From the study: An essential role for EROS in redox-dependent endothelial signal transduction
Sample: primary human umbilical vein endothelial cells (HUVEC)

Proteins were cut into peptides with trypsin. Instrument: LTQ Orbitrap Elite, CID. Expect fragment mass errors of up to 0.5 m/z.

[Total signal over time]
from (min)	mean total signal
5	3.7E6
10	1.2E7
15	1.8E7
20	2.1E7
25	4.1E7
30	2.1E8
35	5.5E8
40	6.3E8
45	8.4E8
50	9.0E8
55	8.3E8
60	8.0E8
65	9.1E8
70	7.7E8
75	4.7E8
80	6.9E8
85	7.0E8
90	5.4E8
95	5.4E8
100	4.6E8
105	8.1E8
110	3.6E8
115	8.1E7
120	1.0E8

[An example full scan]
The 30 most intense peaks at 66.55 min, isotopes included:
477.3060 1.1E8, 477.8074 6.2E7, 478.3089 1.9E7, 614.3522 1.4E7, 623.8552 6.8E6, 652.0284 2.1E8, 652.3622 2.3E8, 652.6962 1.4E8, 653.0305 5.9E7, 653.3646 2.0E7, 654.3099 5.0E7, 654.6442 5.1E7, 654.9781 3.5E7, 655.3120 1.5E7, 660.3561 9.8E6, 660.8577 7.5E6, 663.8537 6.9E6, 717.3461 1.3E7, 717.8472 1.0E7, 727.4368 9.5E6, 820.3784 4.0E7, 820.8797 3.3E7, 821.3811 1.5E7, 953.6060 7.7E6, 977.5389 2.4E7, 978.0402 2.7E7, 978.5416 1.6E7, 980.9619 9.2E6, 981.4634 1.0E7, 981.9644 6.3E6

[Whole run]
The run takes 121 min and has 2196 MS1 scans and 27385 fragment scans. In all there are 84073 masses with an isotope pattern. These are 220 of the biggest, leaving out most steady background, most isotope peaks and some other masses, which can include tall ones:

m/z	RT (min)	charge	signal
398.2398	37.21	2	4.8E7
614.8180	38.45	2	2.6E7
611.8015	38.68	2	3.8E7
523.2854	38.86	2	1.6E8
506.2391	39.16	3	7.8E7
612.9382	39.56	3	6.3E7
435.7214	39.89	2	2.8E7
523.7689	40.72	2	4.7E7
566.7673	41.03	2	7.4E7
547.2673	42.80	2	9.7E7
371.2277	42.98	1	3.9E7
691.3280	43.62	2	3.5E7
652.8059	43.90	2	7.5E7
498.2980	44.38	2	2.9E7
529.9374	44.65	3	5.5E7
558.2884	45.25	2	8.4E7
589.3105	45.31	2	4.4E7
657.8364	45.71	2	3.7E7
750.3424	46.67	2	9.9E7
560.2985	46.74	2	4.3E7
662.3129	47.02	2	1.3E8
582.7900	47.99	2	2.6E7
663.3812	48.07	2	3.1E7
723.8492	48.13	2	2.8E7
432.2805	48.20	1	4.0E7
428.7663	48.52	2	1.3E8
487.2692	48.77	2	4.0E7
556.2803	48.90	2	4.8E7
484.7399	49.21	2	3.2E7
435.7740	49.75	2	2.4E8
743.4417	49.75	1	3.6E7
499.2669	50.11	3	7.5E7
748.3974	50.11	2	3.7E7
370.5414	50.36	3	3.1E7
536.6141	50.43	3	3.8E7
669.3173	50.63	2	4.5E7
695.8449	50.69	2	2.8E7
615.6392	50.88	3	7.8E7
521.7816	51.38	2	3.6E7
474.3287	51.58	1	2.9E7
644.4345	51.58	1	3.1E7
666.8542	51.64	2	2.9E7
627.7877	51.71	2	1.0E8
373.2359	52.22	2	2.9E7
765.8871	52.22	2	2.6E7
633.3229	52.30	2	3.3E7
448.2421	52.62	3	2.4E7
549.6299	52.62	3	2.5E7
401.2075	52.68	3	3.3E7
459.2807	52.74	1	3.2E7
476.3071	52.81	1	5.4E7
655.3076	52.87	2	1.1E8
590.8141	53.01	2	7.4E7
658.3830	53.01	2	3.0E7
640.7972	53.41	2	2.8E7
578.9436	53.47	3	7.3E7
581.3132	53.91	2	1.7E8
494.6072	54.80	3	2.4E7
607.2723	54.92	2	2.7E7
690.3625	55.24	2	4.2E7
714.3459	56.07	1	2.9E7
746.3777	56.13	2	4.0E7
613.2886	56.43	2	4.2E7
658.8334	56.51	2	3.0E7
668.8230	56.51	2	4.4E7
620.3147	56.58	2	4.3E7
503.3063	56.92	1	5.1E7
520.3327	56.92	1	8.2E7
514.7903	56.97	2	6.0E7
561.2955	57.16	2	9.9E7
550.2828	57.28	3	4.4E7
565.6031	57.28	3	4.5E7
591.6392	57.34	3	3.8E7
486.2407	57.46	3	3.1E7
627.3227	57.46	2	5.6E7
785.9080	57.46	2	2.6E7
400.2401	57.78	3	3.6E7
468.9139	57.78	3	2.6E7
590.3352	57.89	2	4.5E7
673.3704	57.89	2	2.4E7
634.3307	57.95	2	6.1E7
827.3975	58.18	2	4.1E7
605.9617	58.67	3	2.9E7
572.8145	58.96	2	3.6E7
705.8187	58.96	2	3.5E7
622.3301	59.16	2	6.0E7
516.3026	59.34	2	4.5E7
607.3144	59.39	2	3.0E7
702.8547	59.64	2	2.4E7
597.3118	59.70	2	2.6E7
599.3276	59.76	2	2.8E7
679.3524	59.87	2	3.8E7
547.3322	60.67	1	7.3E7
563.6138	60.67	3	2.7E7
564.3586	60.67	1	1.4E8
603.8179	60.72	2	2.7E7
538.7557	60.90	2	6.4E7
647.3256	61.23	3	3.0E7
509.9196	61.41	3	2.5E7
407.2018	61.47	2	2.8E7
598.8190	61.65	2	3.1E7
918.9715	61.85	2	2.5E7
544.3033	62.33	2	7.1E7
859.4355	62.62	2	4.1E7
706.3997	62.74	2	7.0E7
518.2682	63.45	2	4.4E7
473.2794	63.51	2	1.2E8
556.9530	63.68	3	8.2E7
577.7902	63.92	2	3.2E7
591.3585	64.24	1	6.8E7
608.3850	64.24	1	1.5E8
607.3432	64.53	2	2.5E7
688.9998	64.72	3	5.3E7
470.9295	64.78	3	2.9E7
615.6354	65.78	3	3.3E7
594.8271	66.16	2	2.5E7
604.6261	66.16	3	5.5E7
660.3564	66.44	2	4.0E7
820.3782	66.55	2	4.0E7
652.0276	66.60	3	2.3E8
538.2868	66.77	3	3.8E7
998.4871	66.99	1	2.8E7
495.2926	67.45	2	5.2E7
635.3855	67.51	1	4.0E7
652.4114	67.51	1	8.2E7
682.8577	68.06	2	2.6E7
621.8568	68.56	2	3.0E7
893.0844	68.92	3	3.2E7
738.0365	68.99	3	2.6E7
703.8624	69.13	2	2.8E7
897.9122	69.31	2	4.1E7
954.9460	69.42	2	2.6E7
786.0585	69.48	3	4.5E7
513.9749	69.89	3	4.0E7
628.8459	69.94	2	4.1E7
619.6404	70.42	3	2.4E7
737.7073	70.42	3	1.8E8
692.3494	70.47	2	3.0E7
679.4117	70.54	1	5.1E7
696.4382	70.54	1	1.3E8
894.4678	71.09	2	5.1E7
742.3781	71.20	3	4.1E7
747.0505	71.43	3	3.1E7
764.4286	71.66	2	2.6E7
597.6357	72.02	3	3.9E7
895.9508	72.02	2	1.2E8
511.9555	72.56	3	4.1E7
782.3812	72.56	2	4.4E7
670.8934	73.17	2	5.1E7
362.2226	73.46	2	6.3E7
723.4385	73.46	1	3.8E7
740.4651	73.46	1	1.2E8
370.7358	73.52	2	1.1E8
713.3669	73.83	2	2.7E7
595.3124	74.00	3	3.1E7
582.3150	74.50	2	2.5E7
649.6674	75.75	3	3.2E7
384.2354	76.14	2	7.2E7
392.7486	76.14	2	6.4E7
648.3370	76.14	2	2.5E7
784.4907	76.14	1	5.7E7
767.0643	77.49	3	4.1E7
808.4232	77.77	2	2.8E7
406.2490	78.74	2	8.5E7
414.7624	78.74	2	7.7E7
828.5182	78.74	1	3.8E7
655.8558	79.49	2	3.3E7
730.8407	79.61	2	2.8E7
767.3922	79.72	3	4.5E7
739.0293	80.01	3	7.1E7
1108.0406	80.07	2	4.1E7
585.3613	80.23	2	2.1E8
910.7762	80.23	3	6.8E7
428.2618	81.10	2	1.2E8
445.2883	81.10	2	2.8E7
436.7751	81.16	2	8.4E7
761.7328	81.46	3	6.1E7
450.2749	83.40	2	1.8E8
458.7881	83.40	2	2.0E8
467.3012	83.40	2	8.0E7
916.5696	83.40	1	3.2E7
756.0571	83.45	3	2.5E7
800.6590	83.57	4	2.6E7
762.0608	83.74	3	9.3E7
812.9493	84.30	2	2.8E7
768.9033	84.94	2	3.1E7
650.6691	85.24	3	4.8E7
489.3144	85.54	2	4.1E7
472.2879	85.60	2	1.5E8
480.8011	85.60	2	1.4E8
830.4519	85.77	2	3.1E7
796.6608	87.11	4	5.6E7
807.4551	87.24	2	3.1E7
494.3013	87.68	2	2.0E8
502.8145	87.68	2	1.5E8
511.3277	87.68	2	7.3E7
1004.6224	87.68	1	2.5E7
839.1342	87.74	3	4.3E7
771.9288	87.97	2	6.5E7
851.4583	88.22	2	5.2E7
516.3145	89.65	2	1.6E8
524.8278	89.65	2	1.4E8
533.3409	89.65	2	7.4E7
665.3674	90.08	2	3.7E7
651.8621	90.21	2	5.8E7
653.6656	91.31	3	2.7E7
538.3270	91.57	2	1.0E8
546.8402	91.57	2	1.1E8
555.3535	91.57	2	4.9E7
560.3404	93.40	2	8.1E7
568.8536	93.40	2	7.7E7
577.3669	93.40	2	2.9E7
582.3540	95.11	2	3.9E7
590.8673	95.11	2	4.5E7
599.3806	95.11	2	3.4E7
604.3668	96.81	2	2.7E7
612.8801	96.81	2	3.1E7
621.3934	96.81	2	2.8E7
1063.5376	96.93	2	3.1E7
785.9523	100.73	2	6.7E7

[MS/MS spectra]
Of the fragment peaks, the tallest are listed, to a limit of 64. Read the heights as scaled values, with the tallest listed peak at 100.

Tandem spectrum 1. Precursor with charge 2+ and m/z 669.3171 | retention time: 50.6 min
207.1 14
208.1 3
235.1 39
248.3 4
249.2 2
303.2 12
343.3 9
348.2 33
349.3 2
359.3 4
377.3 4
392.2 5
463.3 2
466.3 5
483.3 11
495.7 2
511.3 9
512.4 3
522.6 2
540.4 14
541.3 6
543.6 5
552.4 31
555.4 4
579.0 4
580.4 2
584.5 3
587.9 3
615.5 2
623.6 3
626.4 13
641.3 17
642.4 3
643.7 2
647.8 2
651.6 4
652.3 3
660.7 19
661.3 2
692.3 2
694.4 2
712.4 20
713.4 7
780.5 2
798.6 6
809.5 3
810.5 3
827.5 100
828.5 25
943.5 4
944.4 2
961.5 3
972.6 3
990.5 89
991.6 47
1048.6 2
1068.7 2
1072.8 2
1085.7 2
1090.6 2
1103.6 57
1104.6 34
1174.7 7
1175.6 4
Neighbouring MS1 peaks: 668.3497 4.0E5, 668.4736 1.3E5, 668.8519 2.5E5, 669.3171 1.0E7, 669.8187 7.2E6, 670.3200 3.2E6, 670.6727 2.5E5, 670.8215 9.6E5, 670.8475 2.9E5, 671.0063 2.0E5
Peptide call: YALYDATYETK (prob. 0.99)
Fragment assignments: 827.5 [y7], 990.5 [y8], 1103.6 [y9], 991.6 [y8 isotope], 235.1 [b2], 1104.6 [y9 isotope], 348.2 [b3], 552.4 [y9++], 828.5 [y7 isotope], 712.4 [y6], 641.3 [y5], 207.1 [a2], 540.4 [y4], 626.4 [b5], 483.3 [a4], 511.3 [b4], 713.4 [y6 isotope], 1174.7 [y10], 541.3 [y4 isotope], 377.3 [y3], 359.3 [y3-H2O], 248.3 [y2], 1175.6 [y10 isotope], 943.5 [b8-H2O], 961.5 [b8], 809.5 [y7-H2O], 972.6 [y8-H2O], 587.9 [y10++], 642.4 [y5 isotope], 512.4 [b4 isotope], 694.4 [y6-H2O], 780.5 [b7-H2O], 1090.6 [b9], 944.4 [b8-H2O isotope]

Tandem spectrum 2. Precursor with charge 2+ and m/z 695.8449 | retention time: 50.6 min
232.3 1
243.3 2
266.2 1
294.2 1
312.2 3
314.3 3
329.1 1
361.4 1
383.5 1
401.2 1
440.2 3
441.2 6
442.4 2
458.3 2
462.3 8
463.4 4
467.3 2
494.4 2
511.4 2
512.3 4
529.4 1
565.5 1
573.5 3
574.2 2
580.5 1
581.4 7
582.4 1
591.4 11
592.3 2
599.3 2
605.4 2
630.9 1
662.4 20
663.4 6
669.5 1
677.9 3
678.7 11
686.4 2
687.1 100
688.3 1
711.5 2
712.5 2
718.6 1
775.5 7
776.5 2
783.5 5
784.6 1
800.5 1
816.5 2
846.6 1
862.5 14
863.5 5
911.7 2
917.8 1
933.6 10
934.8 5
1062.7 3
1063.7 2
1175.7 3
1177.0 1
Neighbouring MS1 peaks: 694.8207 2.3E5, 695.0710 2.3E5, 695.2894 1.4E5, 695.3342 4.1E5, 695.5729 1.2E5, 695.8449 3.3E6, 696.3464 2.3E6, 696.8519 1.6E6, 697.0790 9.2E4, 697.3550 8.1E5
Peptide call: QSLEASLAETEGR (prob. 0.99)
Fragment assignments: 687.1 [prec-H2O++], 662.4 [y6], 862.5 [y8], 591.4 [y5], 933.6 [y9], 462.3 [y4], 775.5 [y7], 441.2 [b4-NH3], 663.4 [y6 isotope], 783.5 [b8-NH3], 863.5 [y8 isotope], 934.8 [y9 isotope], 512.3 [b5-NH3], 1062.7 [y10], 573.5 [y5-H2O], 440.2 [b4-H2O], 1175.7 [y11], 312.2 [b3-NH3], 599.3 [b6-NH3], 458.3 [b4], 592.3 [y5 isotope], 712.5 [b7-NH3], 467.3 [y9++], 776.5 [y7 isotope], 1063.7 [y10 isotope], 784.6 [b8-NH3 isotope]

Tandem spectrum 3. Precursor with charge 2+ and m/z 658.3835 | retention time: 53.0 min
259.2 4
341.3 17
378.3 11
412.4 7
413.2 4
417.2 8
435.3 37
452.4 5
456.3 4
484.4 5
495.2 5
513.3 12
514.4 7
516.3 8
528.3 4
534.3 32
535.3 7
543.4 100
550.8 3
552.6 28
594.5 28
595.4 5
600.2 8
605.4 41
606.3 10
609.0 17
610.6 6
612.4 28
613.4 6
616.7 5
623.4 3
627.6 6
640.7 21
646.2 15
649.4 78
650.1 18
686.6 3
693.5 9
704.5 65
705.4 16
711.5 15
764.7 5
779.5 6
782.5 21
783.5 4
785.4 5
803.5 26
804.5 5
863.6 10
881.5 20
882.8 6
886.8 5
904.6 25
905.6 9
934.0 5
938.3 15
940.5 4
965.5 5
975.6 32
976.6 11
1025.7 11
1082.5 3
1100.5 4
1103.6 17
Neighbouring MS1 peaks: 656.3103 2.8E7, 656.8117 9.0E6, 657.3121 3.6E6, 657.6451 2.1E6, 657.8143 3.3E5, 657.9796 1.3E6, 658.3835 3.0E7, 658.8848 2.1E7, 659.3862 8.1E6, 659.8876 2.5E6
Peptide call: VLQATVVAVGSGSK (prob. 0.99)
Fragment assignments: 543.4 [y12-H2O++], 649.4 [prec-H2O++], 704.5 [y8], 605.4 [y7], 435.3 [y5], 534.3 [y6], 975.6 [y11], 594.5 [b6-H2O], 612.4 [b6], 552.6 [y12++], 803.5 [y9], 904.6 [y10], 782.5 [b8], 881.5 [b9], 1103.6 [y12], 341.3 [b3], 609.0 [y13++], 705.4 [y8 isotope], 711.5 [b7], 513.3 [b5], 378.3 [y4], 976.6 [y11 isotope], 1025.7 [b11], 606.3 [y7 isotope], 863.6 [b9-H2O], 693.5 [b7-H2O], 905.6 [y10 isotope], 417.2 [y5-H2O], 516.3 [y6-H2O], 412.4 [b4], 535.3 [y6 isotope], 613.4 [b6 isotope], 785.4 [y9-H2O], 804.5 [y9 isotope], 783.5 [b8 isotope]

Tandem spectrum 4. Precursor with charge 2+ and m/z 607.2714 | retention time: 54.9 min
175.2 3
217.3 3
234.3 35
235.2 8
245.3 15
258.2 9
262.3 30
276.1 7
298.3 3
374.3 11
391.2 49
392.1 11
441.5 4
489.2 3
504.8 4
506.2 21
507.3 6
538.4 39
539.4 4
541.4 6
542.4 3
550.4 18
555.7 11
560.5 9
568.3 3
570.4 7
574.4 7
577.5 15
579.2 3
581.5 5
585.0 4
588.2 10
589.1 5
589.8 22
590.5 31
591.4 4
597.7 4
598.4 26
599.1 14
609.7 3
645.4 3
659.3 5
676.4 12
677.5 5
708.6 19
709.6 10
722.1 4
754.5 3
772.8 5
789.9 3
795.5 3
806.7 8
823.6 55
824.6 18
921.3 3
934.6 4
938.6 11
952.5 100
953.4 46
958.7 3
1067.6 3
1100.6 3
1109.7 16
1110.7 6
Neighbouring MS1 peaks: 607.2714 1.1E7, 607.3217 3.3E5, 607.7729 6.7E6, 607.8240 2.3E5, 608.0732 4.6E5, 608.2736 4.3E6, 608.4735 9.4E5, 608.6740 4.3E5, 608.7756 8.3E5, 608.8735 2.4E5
Peptide call: NFEDVAFDEK (prob. 0.99)
Fragment assignments: 952.5 [y8], 823.6 [y7], 391.2 [y3 or b3], 953.4 [y8 isotope], 538.4 [y4], 234.3 [a2], 262.3 [b2], 598.4 [prec-H2O++], 506.2 [b4], 708.6 [y6], 550.4 [y9++], 824.6 [y7 isotope], 245.3 [b2-NH3], 676.4 [b6], 938.6 [b8], 374.3 [b3-NH3 or y3-NH3], 709.6 [y6 isotope], 588.2 [b5-NH3], 258.2 [y2-H2O], 507.3 [b4 isotope], 677.5 [b6 isotope], 659.3 [b6-NH3], 589.1 [b5-NH3 isotope], 539.4 [y4 isotope], 934.6 [y8-H2O], 1067.6 [b9], 489.2 [b4-NH3], 795.5 [a7]

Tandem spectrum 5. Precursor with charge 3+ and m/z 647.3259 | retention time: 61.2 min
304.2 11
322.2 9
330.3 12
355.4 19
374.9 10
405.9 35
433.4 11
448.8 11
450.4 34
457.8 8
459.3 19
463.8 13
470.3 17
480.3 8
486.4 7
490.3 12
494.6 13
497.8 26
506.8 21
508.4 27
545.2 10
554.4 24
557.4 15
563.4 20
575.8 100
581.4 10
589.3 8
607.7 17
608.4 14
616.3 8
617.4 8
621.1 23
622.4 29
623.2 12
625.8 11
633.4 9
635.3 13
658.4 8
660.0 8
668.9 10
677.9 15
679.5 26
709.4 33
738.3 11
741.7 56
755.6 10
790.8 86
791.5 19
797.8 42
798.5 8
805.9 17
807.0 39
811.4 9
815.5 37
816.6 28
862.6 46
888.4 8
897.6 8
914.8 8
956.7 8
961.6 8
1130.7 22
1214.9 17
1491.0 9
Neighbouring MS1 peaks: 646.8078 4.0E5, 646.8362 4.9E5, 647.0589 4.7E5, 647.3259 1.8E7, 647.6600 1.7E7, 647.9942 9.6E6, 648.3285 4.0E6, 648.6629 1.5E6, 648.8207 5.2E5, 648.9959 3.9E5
Peptide call: TDLEKDIISDTSGDFRK (prob. 0.99)
Fragment assignments: 575.8 [y15+++], 741.7 [y13++], 862.6 [y15++], 815.5 [b7], 405.9 [y7++], 450.4 [y3], 709.4 [y6], 622.4 [y5], 508.4 [b9++], 679.5 [b13-H2O++], 554.4 [y10-H2O++], 1130.7 [b10], 506.8 [y9++], 563.4 [y10++], 459.3 [b4], 355.4 [y6++], 805.9 [y14++], 330.3 [b3], 623.2 [y5 isotope], 433.4 [y3-NH3], 660.0 [b12++], 798.5 [b7-NH3], 616.3 [b11++], 897.6 [b16++]

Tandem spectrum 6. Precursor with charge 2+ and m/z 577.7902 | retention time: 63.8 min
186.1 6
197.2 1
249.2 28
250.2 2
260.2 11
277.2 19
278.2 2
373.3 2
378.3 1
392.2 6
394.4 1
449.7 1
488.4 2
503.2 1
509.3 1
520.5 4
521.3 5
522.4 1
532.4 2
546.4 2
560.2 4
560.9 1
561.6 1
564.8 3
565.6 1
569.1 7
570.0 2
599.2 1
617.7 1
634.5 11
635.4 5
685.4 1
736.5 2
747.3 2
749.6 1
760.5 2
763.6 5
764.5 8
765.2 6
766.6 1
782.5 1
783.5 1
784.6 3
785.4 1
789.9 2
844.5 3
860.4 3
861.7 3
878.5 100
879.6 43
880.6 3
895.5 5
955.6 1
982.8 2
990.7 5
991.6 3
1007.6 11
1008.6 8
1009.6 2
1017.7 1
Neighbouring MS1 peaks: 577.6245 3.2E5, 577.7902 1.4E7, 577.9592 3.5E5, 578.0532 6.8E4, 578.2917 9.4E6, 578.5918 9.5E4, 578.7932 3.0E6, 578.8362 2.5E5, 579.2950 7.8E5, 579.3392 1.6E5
Peptide call: FEDENFILK (prob. 0.99)
Fragment assignments: 878.5 [y7], 879.6 [y7 isotope], 249.2 [a2], 277.2 [b2], 260.2 [y2], 634.5 [y5], 1007.6 [y8], 764.5 [b6-H2O], 1008.6 [b8], 392.2 [b3], 763.6 [y6], 895.5 [b7], 521.3 [b4], 520.5 [y4], 1009.6 [b8 isotope], 373.3 [y3], 522.4 [b4 isotope]

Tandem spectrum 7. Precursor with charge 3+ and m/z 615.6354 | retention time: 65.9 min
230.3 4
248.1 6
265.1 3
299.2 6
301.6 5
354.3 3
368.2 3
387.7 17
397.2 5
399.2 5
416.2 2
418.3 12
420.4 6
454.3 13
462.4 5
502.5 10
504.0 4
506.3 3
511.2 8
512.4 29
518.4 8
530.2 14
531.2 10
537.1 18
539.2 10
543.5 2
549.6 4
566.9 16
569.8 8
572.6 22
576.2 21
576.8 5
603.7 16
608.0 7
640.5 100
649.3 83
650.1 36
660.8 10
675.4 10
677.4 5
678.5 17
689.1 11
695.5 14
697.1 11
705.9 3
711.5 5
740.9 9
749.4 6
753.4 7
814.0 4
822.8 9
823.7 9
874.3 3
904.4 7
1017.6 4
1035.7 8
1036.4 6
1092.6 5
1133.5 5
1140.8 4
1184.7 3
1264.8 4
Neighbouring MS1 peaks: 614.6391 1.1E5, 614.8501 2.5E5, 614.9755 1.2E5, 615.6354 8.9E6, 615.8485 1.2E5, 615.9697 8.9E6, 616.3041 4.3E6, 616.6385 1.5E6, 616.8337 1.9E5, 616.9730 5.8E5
Peptide call: EAFSLFDKDGDGTITTK (prob. 0.99)
Fragment assignments: 640.5 [y12-H2O++], 649.3 [y12++], 572.6 [y16+++], 576.2 [y11++], 387.7 [y8-H2O++], 566.9 [y11-H2O++ or y16-H2O+++], 530.2 [b5-H2O], 695.5 [b6], 454.3 [y9++], 697.1 [y13-H2O++], 822.8 [y15++], 1036.4 [b9-NH3], 248.1 [y2], 1133.5 [y11-NH3], 677.4 [b6-H2O], 462.4 [y4], 230.3 [y2-H2O], 368.2 [y7++], 705.9 [y13++]

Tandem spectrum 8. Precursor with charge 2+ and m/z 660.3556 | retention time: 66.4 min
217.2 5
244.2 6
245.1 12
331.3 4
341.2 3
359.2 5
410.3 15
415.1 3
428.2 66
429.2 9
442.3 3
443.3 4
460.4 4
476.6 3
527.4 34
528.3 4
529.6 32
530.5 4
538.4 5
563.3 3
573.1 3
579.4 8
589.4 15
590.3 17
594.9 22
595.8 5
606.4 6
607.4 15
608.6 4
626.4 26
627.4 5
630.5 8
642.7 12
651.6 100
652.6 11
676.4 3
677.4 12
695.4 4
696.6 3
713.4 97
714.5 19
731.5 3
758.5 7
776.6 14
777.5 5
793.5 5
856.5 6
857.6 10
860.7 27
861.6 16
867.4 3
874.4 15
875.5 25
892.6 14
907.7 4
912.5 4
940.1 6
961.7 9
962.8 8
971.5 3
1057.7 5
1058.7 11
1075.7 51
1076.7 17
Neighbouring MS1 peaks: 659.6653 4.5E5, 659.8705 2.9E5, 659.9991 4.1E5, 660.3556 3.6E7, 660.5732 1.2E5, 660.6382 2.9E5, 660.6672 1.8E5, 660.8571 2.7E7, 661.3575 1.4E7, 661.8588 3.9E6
Peptide call: IMNTFSVVPSPK (prob. 0.99)
Fragment assignments: 651.6 [prec-H2O++], 713.4 [y7], 428.2 [y4], 1075.7 [y10], 527.4 [y5], 860.7 [y8], 626.4 [y6], 875.5 [b8-NH3], 594.9 [y11-H2O++], 714.5 [y7 isotope], 590.3 [b5-NH3], 861.6 [y8 isotope], 607.4 [b5], 589.4 [b5-H2O], 410.3 [y4-H2O], 776.6 [b7-NH3], 892.6 [b8], 245.1 [b2], 677.4 [b6-NH3], 1058.7 [y10-NH3 or b10-H2O], 961.7 [y9], 429.2 [y4 isotope], 579.4 [a5], 244.2 [y2], 217.2 [a2], 359.2 [b3], 627.4 [y6 isotope], 538.4 [y10++], 793.5 [b7], 777.5 [b7-NH3 isotope], 1057.7 [y10-H2O], 443.3 [b4-NH3], 695.4 [y7-H2O], 528.3 [y5 isotope], 460.4 [b4], 676.4 [b6-H2O], 442.3 [b4-H2O], 341.2 [b3-H2O], 971.5 [b9-H2O]

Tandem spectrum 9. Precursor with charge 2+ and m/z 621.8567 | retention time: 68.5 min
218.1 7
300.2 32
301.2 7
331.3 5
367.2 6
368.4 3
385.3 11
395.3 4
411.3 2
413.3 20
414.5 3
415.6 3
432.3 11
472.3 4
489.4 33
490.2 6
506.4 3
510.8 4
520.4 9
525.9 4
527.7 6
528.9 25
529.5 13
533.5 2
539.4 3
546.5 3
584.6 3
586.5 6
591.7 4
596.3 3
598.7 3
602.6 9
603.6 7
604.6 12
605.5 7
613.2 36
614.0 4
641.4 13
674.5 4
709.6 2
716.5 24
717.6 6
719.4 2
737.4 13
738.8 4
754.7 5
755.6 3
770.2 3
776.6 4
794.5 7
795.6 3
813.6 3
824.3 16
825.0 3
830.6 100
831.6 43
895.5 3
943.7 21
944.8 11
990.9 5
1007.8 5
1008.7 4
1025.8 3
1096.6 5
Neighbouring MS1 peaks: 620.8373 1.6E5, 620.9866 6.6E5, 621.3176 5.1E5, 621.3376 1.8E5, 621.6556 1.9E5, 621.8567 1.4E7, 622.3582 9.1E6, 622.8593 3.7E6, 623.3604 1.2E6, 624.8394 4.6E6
Peptide call: ADLINNLGTIAK (prob. 0.99)
Fragment assignments: 830.6 [y8], 831.6 [y8 isotope], 613.2 [prec-H2O++], 489.4 [y5], 300.2 [b3], 528.9 [y10++], 716.5 [y7], 943.7 [y9], 413.3 [b4], 641.4 [b6], 737.4 [b7-NH3], 944.8 [y9 isotope], 432.3 [y4], 385.3 [a4], 602.6 [y6], 218.1 [y2], 794.5 [b8-NH3], 586.5 [y11++], 717.6 [y7 isotope], 331.3 [y3], 1096.6 [b11], 395.3 [b4-H2O], 414.5 [b4 isotope], 795.6 [b8-NH3 isotope], 895.5 [b9-NH3], 1025.8 [b10]

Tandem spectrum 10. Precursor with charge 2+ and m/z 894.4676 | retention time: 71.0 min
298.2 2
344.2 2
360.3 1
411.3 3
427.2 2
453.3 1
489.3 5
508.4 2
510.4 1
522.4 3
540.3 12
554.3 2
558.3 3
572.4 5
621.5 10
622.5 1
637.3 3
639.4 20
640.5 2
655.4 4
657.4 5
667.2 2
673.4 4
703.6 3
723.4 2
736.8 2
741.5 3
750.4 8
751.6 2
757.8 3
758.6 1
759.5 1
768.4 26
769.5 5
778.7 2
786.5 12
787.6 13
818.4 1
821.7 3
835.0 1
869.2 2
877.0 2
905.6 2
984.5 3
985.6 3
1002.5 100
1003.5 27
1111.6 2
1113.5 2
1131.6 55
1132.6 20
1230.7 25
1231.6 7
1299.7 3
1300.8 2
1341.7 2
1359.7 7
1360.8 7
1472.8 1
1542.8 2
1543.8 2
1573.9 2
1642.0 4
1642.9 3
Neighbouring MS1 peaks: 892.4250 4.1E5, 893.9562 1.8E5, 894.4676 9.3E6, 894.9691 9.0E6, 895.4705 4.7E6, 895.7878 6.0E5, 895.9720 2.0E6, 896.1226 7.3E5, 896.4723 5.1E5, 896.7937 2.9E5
Peptide call: TITLEVEPSDTIENVK (prob. 0.99)
Fragment assignments: 1002.5 [y9], 1131.6 [y10], 1003.5 [y9 isotope], 768.4 [b7-H2O], 1230.7 [y11], 639.4 [b6-H2O], 1132.6 [y10 isotope], 787.6 [y14++], 540.3 [b5-H2O], 786.5 [b7], 1231.6 [y11 isotope], 1360.8 [y12 isotope], 1359.7 [y12], 657.4 [b6], 489.3 [y4], 1642.0 [b15], 411.3 [b4-H2O], 984.5 [y9-H2O], 1642.9 [b15 isotope], 1299.7 [b12], 558.3 [b5], 703.6 [y6], 905.6 [y8], 1113.5 [y10-H2O], 1542.8 [b14], 1341.7 [y12-H2O], 1543.8 [b14 isotope], 640.5 [b6-H2O isotope], 298.2 [b3-H2O], 1300.8 [b12 isotope], 360.3 [y3]

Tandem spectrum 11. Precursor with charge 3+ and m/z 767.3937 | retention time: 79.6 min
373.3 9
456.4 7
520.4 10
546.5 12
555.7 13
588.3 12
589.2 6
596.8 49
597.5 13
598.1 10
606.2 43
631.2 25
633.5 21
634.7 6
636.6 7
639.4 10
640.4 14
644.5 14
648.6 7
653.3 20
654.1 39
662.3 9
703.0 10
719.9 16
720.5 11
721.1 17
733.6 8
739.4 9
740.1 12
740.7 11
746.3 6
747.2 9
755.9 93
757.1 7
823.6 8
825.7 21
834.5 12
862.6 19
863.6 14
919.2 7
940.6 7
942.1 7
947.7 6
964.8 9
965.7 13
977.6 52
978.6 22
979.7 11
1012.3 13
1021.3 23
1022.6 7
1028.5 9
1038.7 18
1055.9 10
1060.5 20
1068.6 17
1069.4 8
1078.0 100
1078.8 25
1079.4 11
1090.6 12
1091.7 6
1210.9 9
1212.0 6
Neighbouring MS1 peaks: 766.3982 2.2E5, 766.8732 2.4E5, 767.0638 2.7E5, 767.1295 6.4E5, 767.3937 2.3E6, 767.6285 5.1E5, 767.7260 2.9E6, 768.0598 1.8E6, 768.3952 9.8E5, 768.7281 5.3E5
Peptide call: IITHPNFN[+0.9840]GNTLDNDIM[+15.9949]LIK (prob. 0.85)
Fragment assignments: 1078.0 [b19++], 977.6 [y8], 596.8 [y10++], 606.2 [b11++], 1021.3 [b18++], 978.6 [y8 isotope], 633.5 [y5], 653.3 [y11++ or b12-H2O++], 862.6 [y7], 1068.6 [b19-H2O++], 719.9 [b13++], 555.7 [b10++], 1012.3 [b18-H2O++], 1090.6 [y9], 834.5 [b15++], 520.4 [y4], 964.8 [b17++], 662.3 [b12++], 373.3 [y3], 739.4 [y13++], 823.6 [b7], 1091.7 [y9 isotope]

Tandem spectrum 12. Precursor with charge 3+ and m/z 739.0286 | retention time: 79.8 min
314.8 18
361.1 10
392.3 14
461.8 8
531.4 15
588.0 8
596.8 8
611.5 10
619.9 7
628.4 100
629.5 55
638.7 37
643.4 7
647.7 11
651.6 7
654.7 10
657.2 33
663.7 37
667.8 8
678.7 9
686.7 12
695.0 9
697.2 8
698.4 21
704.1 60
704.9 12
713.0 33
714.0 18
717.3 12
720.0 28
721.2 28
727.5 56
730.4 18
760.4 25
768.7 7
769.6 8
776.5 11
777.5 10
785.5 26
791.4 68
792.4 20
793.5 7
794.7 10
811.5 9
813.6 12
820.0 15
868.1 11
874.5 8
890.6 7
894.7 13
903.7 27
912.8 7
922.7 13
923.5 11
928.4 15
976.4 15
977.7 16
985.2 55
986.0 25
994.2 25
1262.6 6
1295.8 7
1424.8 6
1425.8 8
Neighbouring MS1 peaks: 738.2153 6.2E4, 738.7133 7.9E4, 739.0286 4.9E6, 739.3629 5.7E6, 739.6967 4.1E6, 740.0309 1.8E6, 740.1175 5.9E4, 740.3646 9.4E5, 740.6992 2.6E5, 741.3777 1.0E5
Peptide call: DLYANTVLSGGTTMYPGIADR (prob. 0.99)
Fragment assignments: 628.4 [y6], 791.4 [y7], 704.1 [b14-H2O++], 629.5 [y6 isotope], 985.2 [y19-H2O++], 638.7 [b13-H2O++], 663.7 [y13++], 713.0 [b14++], 720.0 [y14++], 903.7 [y18-H2O++], 785.5 [b15-H2O++], 994.2 [y19++], 760.4 [b7-NH3 or y15-H2O++], 792.4 [y7 isotope], 314.8 [y6++], 977.7 [b9], 928.4 [b18++], 531.4 [y5], 820.0 [y16++], 392.3 [b3], 922.7 [y8], 868.1 [y17-H2O++], 647.7 [b13++], 794.7 [b15++], 361.1 [y3], 461.8 [y8++], 588.0 [b12-H2O++], 596.8 [b12++], 769.6 [y15++], 619.9 [y12++], 912.8 [y18++], 890.6 [b8], 1424.8 [b14]

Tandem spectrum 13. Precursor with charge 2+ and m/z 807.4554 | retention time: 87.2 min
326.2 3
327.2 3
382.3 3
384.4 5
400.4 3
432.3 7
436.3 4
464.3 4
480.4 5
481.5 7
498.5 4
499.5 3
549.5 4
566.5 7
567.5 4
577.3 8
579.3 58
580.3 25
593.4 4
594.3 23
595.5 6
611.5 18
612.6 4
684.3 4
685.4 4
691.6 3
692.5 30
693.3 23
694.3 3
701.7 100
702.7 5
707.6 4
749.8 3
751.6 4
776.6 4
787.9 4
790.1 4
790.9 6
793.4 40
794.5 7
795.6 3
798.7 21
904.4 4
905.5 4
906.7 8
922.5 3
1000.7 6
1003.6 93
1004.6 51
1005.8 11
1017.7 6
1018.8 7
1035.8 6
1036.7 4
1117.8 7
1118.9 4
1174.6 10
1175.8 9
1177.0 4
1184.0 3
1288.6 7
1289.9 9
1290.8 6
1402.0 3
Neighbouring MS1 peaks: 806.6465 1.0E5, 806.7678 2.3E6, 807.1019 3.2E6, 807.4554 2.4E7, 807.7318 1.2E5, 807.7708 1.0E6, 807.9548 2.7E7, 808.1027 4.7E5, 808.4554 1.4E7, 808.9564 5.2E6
Peptide call: LVINGNPITIFQER (prob. 0.99)
Fragment assignments: 701.7 [y12++], 1003.6 [y8], 579.3 [y4], 1004.6 [y8 isotope], 793.4 [y6], 692.5 [y5], 580.3 [y4 isotope], 594.3 [b6-NH3], 798.7 [prec-H2O++], 611.5 [b6], 1174.6 [y10], 1175.8 [y10 isotope], 906.7 [y7], 432.3 [y3], 1018.8 [b10-NH3], 794.5 [y6 isotope], 1288.6 [y11], 1117.8 [y9], 1035.8 [b10], 595.5 [b6-NH3 isotope], 1017.7 [b10-H2O], 480.4 [b5-NH3], 1036.7 [b10 isotope], 612.6 [b6 isotope], 593.4 [b6-H2O], 1118.9 [y9 isotope], 326.2 [b3], 922.5 [b9]

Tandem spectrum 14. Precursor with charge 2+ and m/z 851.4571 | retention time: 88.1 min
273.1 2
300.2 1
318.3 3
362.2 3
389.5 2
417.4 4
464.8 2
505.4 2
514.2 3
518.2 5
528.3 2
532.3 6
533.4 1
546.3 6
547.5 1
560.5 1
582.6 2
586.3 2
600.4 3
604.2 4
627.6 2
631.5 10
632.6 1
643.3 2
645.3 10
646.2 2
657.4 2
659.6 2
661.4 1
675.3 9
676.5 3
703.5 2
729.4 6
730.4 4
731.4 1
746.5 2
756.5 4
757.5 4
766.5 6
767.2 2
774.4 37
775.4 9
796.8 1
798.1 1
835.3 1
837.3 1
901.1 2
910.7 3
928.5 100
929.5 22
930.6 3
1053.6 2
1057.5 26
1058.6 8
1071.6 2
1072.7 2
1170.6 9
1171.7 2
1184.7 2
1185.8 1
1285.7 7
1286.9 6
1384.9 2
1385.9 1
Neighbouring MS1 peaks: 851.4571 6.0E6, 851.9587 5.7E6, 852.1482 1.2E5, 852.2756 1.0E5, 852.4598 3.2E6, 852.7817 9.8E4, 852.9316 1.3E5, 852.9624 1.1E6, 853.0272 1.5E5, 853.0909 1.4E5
Peptide call: AVFVDLEPTVIDEVR (prob. 0.99)
Fragment assignments: 928.5 [y8], 774.4 [b7], 1057.5 [y9], 929.5 [y8 isotope], 631.5 [y5], 645.3 [b6], 775.4 [b7 isotope], 1170.6 [y10], 1058.6 [y9 isotope], 1285.7 [y11], 766.5 [y13++], 1286.9 [y11 isotope], 532.3 [b5], 518.2 [y4], 730.4 [y6], 756.5 [b7-H2O], 417.4 [b4], 514.2 [b5-H2O], 318.3 [b3], 1071.6 [b10], 1053.6 [b10-H2O], 746.5 [a7], 464.8 [y8++], 1171.7 [y10 isotope], 1184.7 [b11], 1072.7 [b10 isotope], 646.2 [b6 isotope], 533.4 [b5 isotope], 1185.8 [b11 isotope], 632.6 [y5 isotope], 731.4 [y6 isotope]

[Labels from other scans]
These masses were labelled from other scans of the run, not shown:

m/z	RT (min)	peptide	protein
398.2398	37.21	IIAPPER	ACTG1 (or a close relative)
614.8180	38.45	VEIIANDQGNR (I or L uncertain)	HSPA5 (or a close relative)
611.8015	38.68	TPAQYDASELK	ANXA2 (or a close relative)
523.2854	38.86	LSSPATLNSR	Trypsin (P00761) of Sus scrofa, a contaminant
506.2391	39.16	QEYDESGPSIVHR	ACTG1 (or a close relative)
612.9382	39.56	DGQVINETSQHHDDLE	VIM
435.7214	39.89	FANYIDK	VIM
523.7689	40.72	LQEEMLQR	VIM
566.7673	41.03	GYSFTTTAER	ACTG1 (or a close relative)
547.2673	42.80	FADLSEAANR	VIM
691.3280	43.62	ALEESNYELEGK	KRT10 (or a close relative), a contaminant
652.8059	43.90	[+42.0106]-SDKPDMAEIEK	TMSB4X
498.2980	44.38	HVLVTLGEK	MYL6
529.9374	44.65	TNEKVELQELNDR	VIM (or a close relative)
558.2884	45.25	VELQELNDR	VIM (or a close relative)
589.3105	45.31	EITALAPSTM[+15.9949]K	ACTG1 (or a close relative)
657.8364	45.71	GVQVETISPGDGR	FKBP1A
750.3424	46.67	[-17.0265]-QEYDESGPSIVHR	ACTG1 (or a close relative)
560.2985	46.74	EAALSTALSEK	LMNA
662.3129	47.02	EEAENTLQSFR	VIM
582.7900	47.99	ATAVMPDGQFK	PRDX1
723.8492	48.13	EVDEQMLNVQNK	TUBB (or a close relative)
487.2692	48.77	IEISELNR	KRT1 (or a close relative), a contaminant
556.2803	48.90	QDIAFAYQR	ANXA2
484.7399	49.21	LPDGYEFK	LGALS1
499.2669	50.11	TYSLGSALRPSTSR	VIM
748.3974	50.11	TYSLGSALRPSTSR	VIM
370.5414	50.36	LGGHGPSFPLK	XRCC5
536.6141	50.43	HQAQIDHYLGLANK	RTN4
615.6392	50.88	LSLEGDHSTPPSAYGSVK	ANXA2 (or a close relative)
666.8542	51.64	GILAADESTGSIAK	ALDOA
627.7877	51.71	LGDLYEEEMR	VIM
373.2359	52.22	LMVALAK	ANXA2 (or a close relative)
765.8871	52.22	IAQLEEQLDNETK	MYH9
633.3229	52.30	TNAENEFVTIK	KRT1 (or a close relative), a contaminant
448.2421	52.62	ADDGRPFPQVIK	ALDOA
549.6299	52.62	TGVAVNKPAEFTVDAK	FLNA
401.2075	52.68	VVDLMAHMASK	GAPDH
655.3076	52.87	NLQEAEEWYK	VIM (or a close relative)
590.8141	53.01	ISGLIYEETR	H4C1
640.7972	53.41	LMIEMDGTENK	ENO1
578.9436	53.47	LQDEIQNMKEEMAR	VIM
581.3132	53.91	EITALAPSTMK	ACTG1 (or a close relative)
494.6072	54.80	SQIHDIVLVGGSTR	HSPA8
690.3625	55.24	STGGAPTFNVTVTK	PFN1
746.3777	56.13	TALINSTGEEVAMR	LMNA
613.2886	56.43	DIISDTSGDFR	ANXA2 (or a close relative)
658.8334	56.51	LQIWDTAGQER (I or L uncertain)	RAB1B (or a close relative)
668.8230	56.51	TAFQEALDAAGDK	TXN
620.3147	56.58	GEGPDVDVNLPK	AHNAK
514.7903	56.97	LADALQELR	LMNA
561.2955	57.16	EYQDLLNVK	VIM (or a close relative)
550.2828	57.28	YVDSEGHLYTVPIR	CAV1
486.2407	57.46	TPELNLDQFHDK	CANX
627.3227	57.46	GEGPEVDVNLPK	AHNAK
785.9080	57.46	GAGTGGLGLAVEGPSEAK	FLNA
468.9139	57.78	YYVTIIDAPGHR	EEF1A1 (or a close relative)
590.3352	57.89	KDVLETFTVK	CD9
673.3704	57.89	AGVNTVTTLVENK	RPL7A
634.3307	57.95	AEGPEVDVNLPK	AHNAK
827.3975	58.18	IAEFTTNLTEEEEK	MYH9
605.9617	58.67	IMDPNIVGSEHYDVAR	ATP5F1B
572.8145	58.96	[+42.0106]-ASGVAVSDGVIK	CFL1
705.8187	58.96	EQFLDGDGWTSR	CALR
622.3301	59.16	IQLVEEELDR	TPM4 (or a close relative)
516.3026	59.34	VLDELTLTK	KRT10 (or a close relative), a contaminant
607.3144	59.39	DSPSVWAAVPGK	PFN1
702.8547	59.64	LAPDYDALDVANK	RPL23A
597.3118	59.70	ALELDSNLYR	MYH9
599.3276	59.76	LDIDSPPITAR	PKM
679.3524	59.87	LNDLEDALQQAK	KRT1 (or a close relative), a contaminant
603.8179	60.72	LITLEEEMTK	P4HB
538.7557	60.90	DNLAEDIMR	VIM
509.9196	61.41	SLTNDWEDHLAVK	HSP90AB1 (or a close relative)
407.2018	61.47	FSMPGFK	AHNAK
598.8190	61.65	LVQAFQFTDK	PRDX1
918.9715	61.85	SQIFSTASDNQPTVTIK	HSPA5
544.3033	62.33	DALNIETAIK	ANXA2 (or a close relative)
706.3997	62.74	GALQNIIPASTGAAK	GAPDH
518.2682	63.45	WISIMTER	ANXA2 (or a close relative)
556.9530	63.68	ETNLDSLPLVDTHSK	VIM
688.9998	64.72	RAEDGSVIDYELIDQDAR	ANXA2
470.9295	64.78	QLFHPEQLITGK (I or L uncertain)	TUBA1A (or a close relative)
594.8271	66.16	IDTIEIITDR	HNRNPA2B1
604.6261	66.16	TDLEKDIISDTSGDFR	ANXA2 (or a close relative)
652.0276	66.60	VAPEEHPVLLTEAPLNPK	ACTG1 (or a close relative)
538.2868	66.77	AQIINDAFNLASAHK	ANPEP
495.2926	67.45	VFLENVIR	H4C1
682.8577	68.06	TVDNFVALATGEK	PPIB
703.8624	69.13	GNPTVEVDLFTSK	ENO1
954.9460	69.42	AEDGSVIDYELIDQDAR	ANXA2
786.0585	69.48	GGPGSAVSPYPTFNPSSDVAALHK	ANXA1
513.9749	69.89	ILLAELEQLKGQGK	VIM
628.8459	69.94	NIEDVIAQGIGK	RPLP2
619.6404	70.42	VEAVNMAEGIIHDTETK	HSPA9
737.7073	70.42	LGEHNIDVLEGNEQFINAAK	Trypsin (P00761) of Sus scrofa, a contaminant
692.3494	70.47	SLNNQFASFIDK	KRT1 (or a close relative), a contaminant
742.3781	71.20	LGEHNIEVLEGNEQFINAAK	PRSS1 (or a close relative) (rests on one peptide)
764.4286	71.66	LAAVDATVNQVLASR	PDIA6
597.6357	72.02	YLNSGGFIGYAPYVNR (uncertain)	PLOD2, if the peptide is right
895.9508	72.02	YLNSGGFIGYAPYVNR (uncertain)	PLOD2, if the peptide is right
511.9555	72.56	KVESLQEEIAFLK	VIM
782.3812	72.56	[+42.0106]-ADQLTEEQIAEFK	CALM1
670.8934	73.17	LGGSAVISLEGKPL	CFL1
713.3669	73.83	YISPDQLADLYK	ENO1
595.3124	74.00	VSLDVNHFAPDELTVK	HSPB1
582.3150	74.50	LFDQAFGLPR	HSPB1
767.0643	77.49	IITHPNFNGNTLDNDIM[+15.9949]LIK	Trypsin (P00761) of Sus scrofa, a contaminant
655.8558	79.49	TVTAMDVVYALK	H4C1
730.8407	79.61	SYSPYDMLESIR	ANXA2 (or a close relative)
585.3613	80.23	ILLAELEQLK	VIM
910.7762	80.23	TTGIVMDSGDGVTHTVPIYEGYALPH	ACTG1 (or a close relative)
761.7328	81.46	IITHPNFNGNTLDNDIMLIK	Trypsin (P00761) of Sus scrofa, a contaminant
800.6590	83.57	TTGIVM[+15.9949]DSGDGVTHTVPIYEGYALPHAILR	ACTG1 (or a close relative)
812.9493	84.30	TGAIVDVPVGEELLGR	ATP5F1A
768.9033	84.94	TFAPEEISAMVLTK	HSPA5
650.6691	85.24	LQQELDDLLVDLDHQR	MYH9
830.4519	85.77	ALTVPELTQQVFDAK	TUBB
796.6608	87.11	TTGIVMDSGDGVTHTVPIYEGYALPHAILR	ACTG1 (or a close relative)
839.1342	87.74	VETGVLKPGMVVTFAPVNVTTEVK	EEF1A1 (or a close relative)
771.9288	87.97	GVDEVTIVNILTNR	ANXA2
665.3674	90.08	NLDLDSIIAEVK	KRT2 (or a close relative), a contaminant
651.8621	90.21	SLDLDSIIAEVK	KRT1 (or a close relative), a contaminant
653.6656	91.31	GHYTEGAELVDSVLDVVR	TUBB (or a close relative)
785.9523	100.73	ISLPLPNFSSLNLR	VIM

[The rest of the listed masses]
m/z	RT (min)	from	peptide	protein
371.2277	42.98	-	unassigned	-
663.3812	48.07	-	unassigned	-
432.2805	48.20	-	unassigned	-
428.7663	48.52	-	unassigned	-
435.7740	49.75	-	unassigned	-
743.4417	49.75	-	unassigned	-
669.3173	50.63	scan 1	YALYDATYETK	CFL1 (or a close relative)
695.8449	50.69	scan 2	QSLEASLAETEGR	KRT10 (or a close relative), a contaminant
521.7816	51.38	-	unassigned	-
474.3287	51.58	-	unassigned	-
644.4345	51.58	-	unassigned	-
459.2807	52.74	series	likely a PEG-type polymer or detergent, one of a series 44.026 Da apart in neutral mass	-
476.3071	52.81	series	likely a PEG-type polymer or detergent, one of a series 44.026 Da apart in neutral mass	-
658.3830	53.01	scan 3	VLQATVVAVGSGSK	HSPE1
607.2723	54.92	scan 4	NFEDVAFDEK	P4HB
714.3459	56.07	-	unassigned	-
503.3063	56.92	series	likely a PEG-type polymer or detergent, one of a series 44.026 Da apart in neutral mass	-
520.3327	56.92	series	likely a PEG-type polymer or detergent, one of a series 44.026 Da apart in neutral mass	-
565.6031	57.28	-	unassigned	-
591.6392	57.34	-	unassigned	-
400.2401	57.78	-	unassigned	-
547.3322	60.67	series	likely a PEG-type polymer or detergent, one of a series 44.026 Da apart in neutral mass	-
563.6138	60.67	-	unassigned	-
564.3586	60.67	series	likely a PEG-type polymer or detergent, one of a series 44.026 Da apart in neutral mass	-
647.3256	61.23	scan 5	TDLEKDIISDTSGDFRK	ANXA2 (or a close relative)
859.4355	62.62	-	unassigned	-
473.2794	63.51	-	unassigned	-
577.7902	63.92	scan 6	FEDENFILK	PPIA
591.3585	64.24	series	likely a PEG-type polymer or detergent, one of a series 44.026 Da apart in neutral mass	-
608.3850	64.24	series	likely a PEG-type polymer or detergent, one of a series 44.026 Da apart in neutral mass	-
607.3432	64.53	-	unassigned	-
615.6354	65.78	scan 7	EAFSLFDKDGDGTITTK	CALM1
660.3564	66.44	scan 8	IMNTFSVVPSPK	TUBB (or a close relative)
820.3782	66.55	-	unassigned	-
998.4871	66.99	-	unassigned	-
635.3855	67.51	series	likely a PEG-type polymer or detergent, one of a series 44.026 Da apart in neutral mass	-
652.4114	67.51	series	likely a PEG-type polymer or detergent, one of a series 44.026 Da apart in neutral mass	-
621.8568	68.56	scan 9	ADLINNLGTIAK	HSP90AB1 (or a close relative)
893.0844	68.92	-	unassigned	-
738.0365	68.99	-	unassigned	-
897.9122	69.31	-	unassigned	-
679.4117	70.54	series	likely a PEG-type polymer or detergent, one of a series 44.026 Da apart in neutral mass	-
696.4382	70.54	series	likely a PEG-type polymer or detergent, one of a series 44.026 Da apart in neutral mass	-
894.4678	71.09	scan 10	TITLEVEPSDTIENVK	UBA52 (or a close relative)
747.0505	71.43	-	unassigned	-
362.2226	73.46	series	likely a PEG-type polymer or detergent, one of a series 44.026 Da apart in neutral mass	-
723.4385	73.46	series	likely a PEG-type polymer or detergent, one of a series 44.026 Da apart in neutral mass	-
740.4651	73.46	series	likely a PEG-type polymer or detergent, one of a series 44.026 Da apart in neutral mass	-
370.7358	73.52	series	likely a PEG-type polymer or detergent, one of a series 44.026 Da apart in neutral mass	-
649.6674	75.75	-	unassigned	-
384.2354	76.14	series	likely a PEG-type polymer or detergent, one of a series 44.026 Da apart in neutral mass	-
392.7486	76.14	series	likely a PEG-type polymer or detergent, one of a series 44.026 Da apart in neutral mass	-
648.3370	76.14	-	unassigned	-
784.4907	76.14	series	likely a PEG-type polymer or detergent, one of a series 44.026 Da apart in neutral mass	-
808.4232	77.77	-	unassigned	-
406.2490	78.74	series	likely a PEG-type polymer or detergent, one of a series 44.026 Da apart in neutral mass	-
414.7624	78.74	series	likely a PEG-type polymer or detergent, one of a series 44.026 Da apart in neutral mass	-
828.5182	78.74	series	likely a PEG-type polymer or detergent, one of a series 44.026 Da apart in neutral mass	-
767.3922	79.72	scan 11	IITHPNFN[+0.9840]GNTLDNDIM[+15.9949]LIK	Trypsin (P00761) of Sus scrofa, a contaminant
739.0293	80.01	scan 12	DLYANTVLSGGTTMYPGIADR	ACTG1 (or a close relative)
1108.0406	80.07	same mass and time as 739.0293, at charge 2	DLYANTVLSGGTTMYPGIADR	ACTG1 (or a close relative)
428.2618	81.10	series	likely a PEG-type polymer or detergent, one of a series 44.026 Da apart in neutral mass	-
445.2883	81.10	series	likely a PEG-type polymer or detergent, one of a series 44.026 Da apart in neutral mass	-
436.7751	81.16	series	likely a PEG-type polymer or detergent, one of a series 44.026 Da apart in neutral mass	-
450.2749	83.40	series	likely a PEG-type polymer or detergent, one of a series 44.026 Da apart in neutral mass	-
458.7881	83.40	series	likely a PEG-type polymer or detergent, one of a series 44.026 Da apart in neutral mass	-
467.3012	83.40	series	likely a PEG-type polymer or detergent, one of a series 44.026 Da apart in neutral mass	-
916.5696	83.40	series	likely a PEG-type polymer or detergent, one of a series 44.026 Da apart in neutral mass	-
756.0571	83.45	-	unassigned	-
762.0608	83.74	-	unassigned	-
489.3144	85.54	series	likely a PEG-type polymer or detergent, one of a series 44.026 Da apart in neutral mass	-
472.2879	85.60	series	likely a PEG-type polymer or detergent, one of a series 44.026 Da apart in neutral mass	-
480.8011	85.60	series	likely a PEG-type polymer or detergent, one of a series 44.026 Da apart in neutral mass	-
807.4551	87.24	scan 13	LVINGNPITIFQER	GAPDH
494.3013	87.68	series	likely a PEG-type polymer or detergent, one of a series 44.026 Da apart in neutral mass	-
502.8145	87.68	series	likely a PEG-type polymer or detergent, one of a series 44.026 Da apart in neutral mass	-
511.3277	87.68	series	likely a PEG-type polymer or detergent, one of a series 44.026 Da apart in neutral mass	-
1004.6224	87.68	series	likely a PEG-type polymer or detergent, one of a series 44.026 Da apart in neutral mass	-
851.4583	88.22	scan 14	AVFVDLEPTVIDEVR	TUBA1A (or a close relative)
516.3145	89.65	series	likely a PEG-type polymer or detergent, one of a series 44.026 Da apart in neutral mass	-
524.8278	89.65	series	likely a PEG-type polymer or detergent, one of a series 44.026 Da apart in neutral mass	-
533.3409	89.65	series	likely a PEG-type polymer or detergent, one of a series 44.026 Da apart in neutral mass	-
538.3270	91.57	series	likely a PEG-type polymer or detergent, one of a series 44.026 Da apart in neutral mass	-
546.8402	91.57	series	likely a PEG-type polymer or detergent, one of a series 44.026 Da apart in neutral mass	-
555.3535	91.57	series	likely a PEG-type polymer or detergent, one of a series 44.026 Da apart in neutral mass	-
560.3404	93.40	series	likely a PEG-type polymer or detergent, one of a series 44.026 Da apart in neutral mass	-
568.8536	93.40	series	likely a PEG-type polymer or detergent, one of a series 44.026 Da apart in neutral mass	-
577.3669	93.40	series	likely a PEG-type polymer or detergent, one of a series 44.026 Da apart in neutral mass	-
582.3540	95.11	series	likely a PEG-type polymer or detergent, one of a series 44.026 Da apart in neutral mass	-
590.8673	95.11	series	likely a PEG-type polymer or detergent, one of a series 44.026 Da apart in neutral mass	-
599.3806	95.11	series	likely a PEG-type polymer or detergent, one of a series 44.026 Da apart in neutral mass	-
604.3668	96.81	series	likely a PEG-type polymer or detergent, one of a series 44.026 Da apart in neutral mass	-
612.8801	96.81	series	likely a PEG-type polymer or detergent, one of a series 44.026 Da apart in neutral mass	-
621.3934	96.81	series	likely a PEG-type polymer or detergent, one of a series 44.026 Da apart in neutral mass	-
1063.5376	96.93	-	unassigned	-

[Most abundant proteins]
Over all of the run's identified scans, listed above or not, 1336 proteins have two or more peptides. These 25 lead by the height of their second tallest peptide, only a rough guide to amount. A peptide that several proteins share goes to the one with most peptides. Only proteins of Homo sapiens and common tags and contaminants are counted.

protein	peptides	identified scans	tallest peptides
Trypsin (P00761, Sus scrofa), a common contaminant	17	41	1.8E8 1.8E8 1.6E8
Actin, cytoplasmic 2 (ACTG1, P63261) (or a close relative)	35	254	2.3E8 1.7E8 1.0E8
Vimentin (VIM, P08670)	64	235	2.1E8 1.3E8 1.1E8
Annexin A2 (ANXA2, P07355)	29	69	7.8E7 7.1E7 7.1E7
Glyceraldehyde-3-phosphate dehydrogenase (GAPDH, P04406)	28	46	7.0E7 5.8E7 4.7E7
Neuroblast differentiation-associated protein AHNAK (AHNAK, Q09666)	171	201	6.1E7 5.6E7 4.3E7
Histone H4 (H4C1, P62805)	8	60	7.4E7 5.2E7 4.9E7
Tubulin alpha-1A chain (TUBA1A, Q71U36) (or a close relative)	20	33	6.4E7 5.2E7 3.9E7
Keratin, type II cytoskeletal 1 (KRT1, P04264), a common contaminant	31	78	5.8E7 4.5E7 4.2E7
Cofilin-1 (CFL1, P23528)	6	11	5.1E7 4.5E7 3.6E7
Prelamin-A/C (LMNA, P02545)	31	48	6.0E7 4.3E7 4.0E7
Elongation factor 1-alpha 1 (EEF1A1, P68104) (or a close relative)	19	32	6.8E7 4.3E7 3.7E7
Myosin-9 (MYH9, P35579)	87	215	4.8E7 4.1E7 2.6E7
Heat shock cognate 71 kDa protein (HSPA8, P11142)	21	65	5.7E7 3.7E7 2.9E7
Keratin, type I cytoskeletal 10 (KRT10, P13645), a common contaminant	24	63	4.5E7 3.5E7 2.8E7
Endoplasmic reticulum chaperone BiP (HSPA5, P11021)	27	49	3.9E7 3.5E7 3.3E7
Reticulon-4 (RTN4, Q9NQC3)	8	13	3.8E7 3.4E7 6.8E6
Calmodulin-1 (CALM1, P0DP23)	8	42	4.4E7 3.3E7 2.1E7
Alpha-actinin-1 (ACTN1, P12814)	41	73	3.6E7 3.1E7 2.5E7
Endoplasmin (HSP90B1, P14625)	35	55	5.1E7 3.1E7 2.2E7
Tubulin beta chain (TUBB, P07437)	27	47	4.0E7 3.1E7 2.8E7
Profilin-1 (PFN1, P07737)	8	14	4.2E7 3.1E7 3.0E7
Heat shock protein HSP 90-beta (HSP90AB1, P08238)	28	42	4.1E7 3.0E7 2.5E7
10 kDa heat shock protein, mitochondrial (HSPE1, P61604)	5	6	4.8E7 3.0E7 1.3E7
Annexin A1 (ANXA1, P04083)	17	20	4.5E7 2.9E7 1.4E7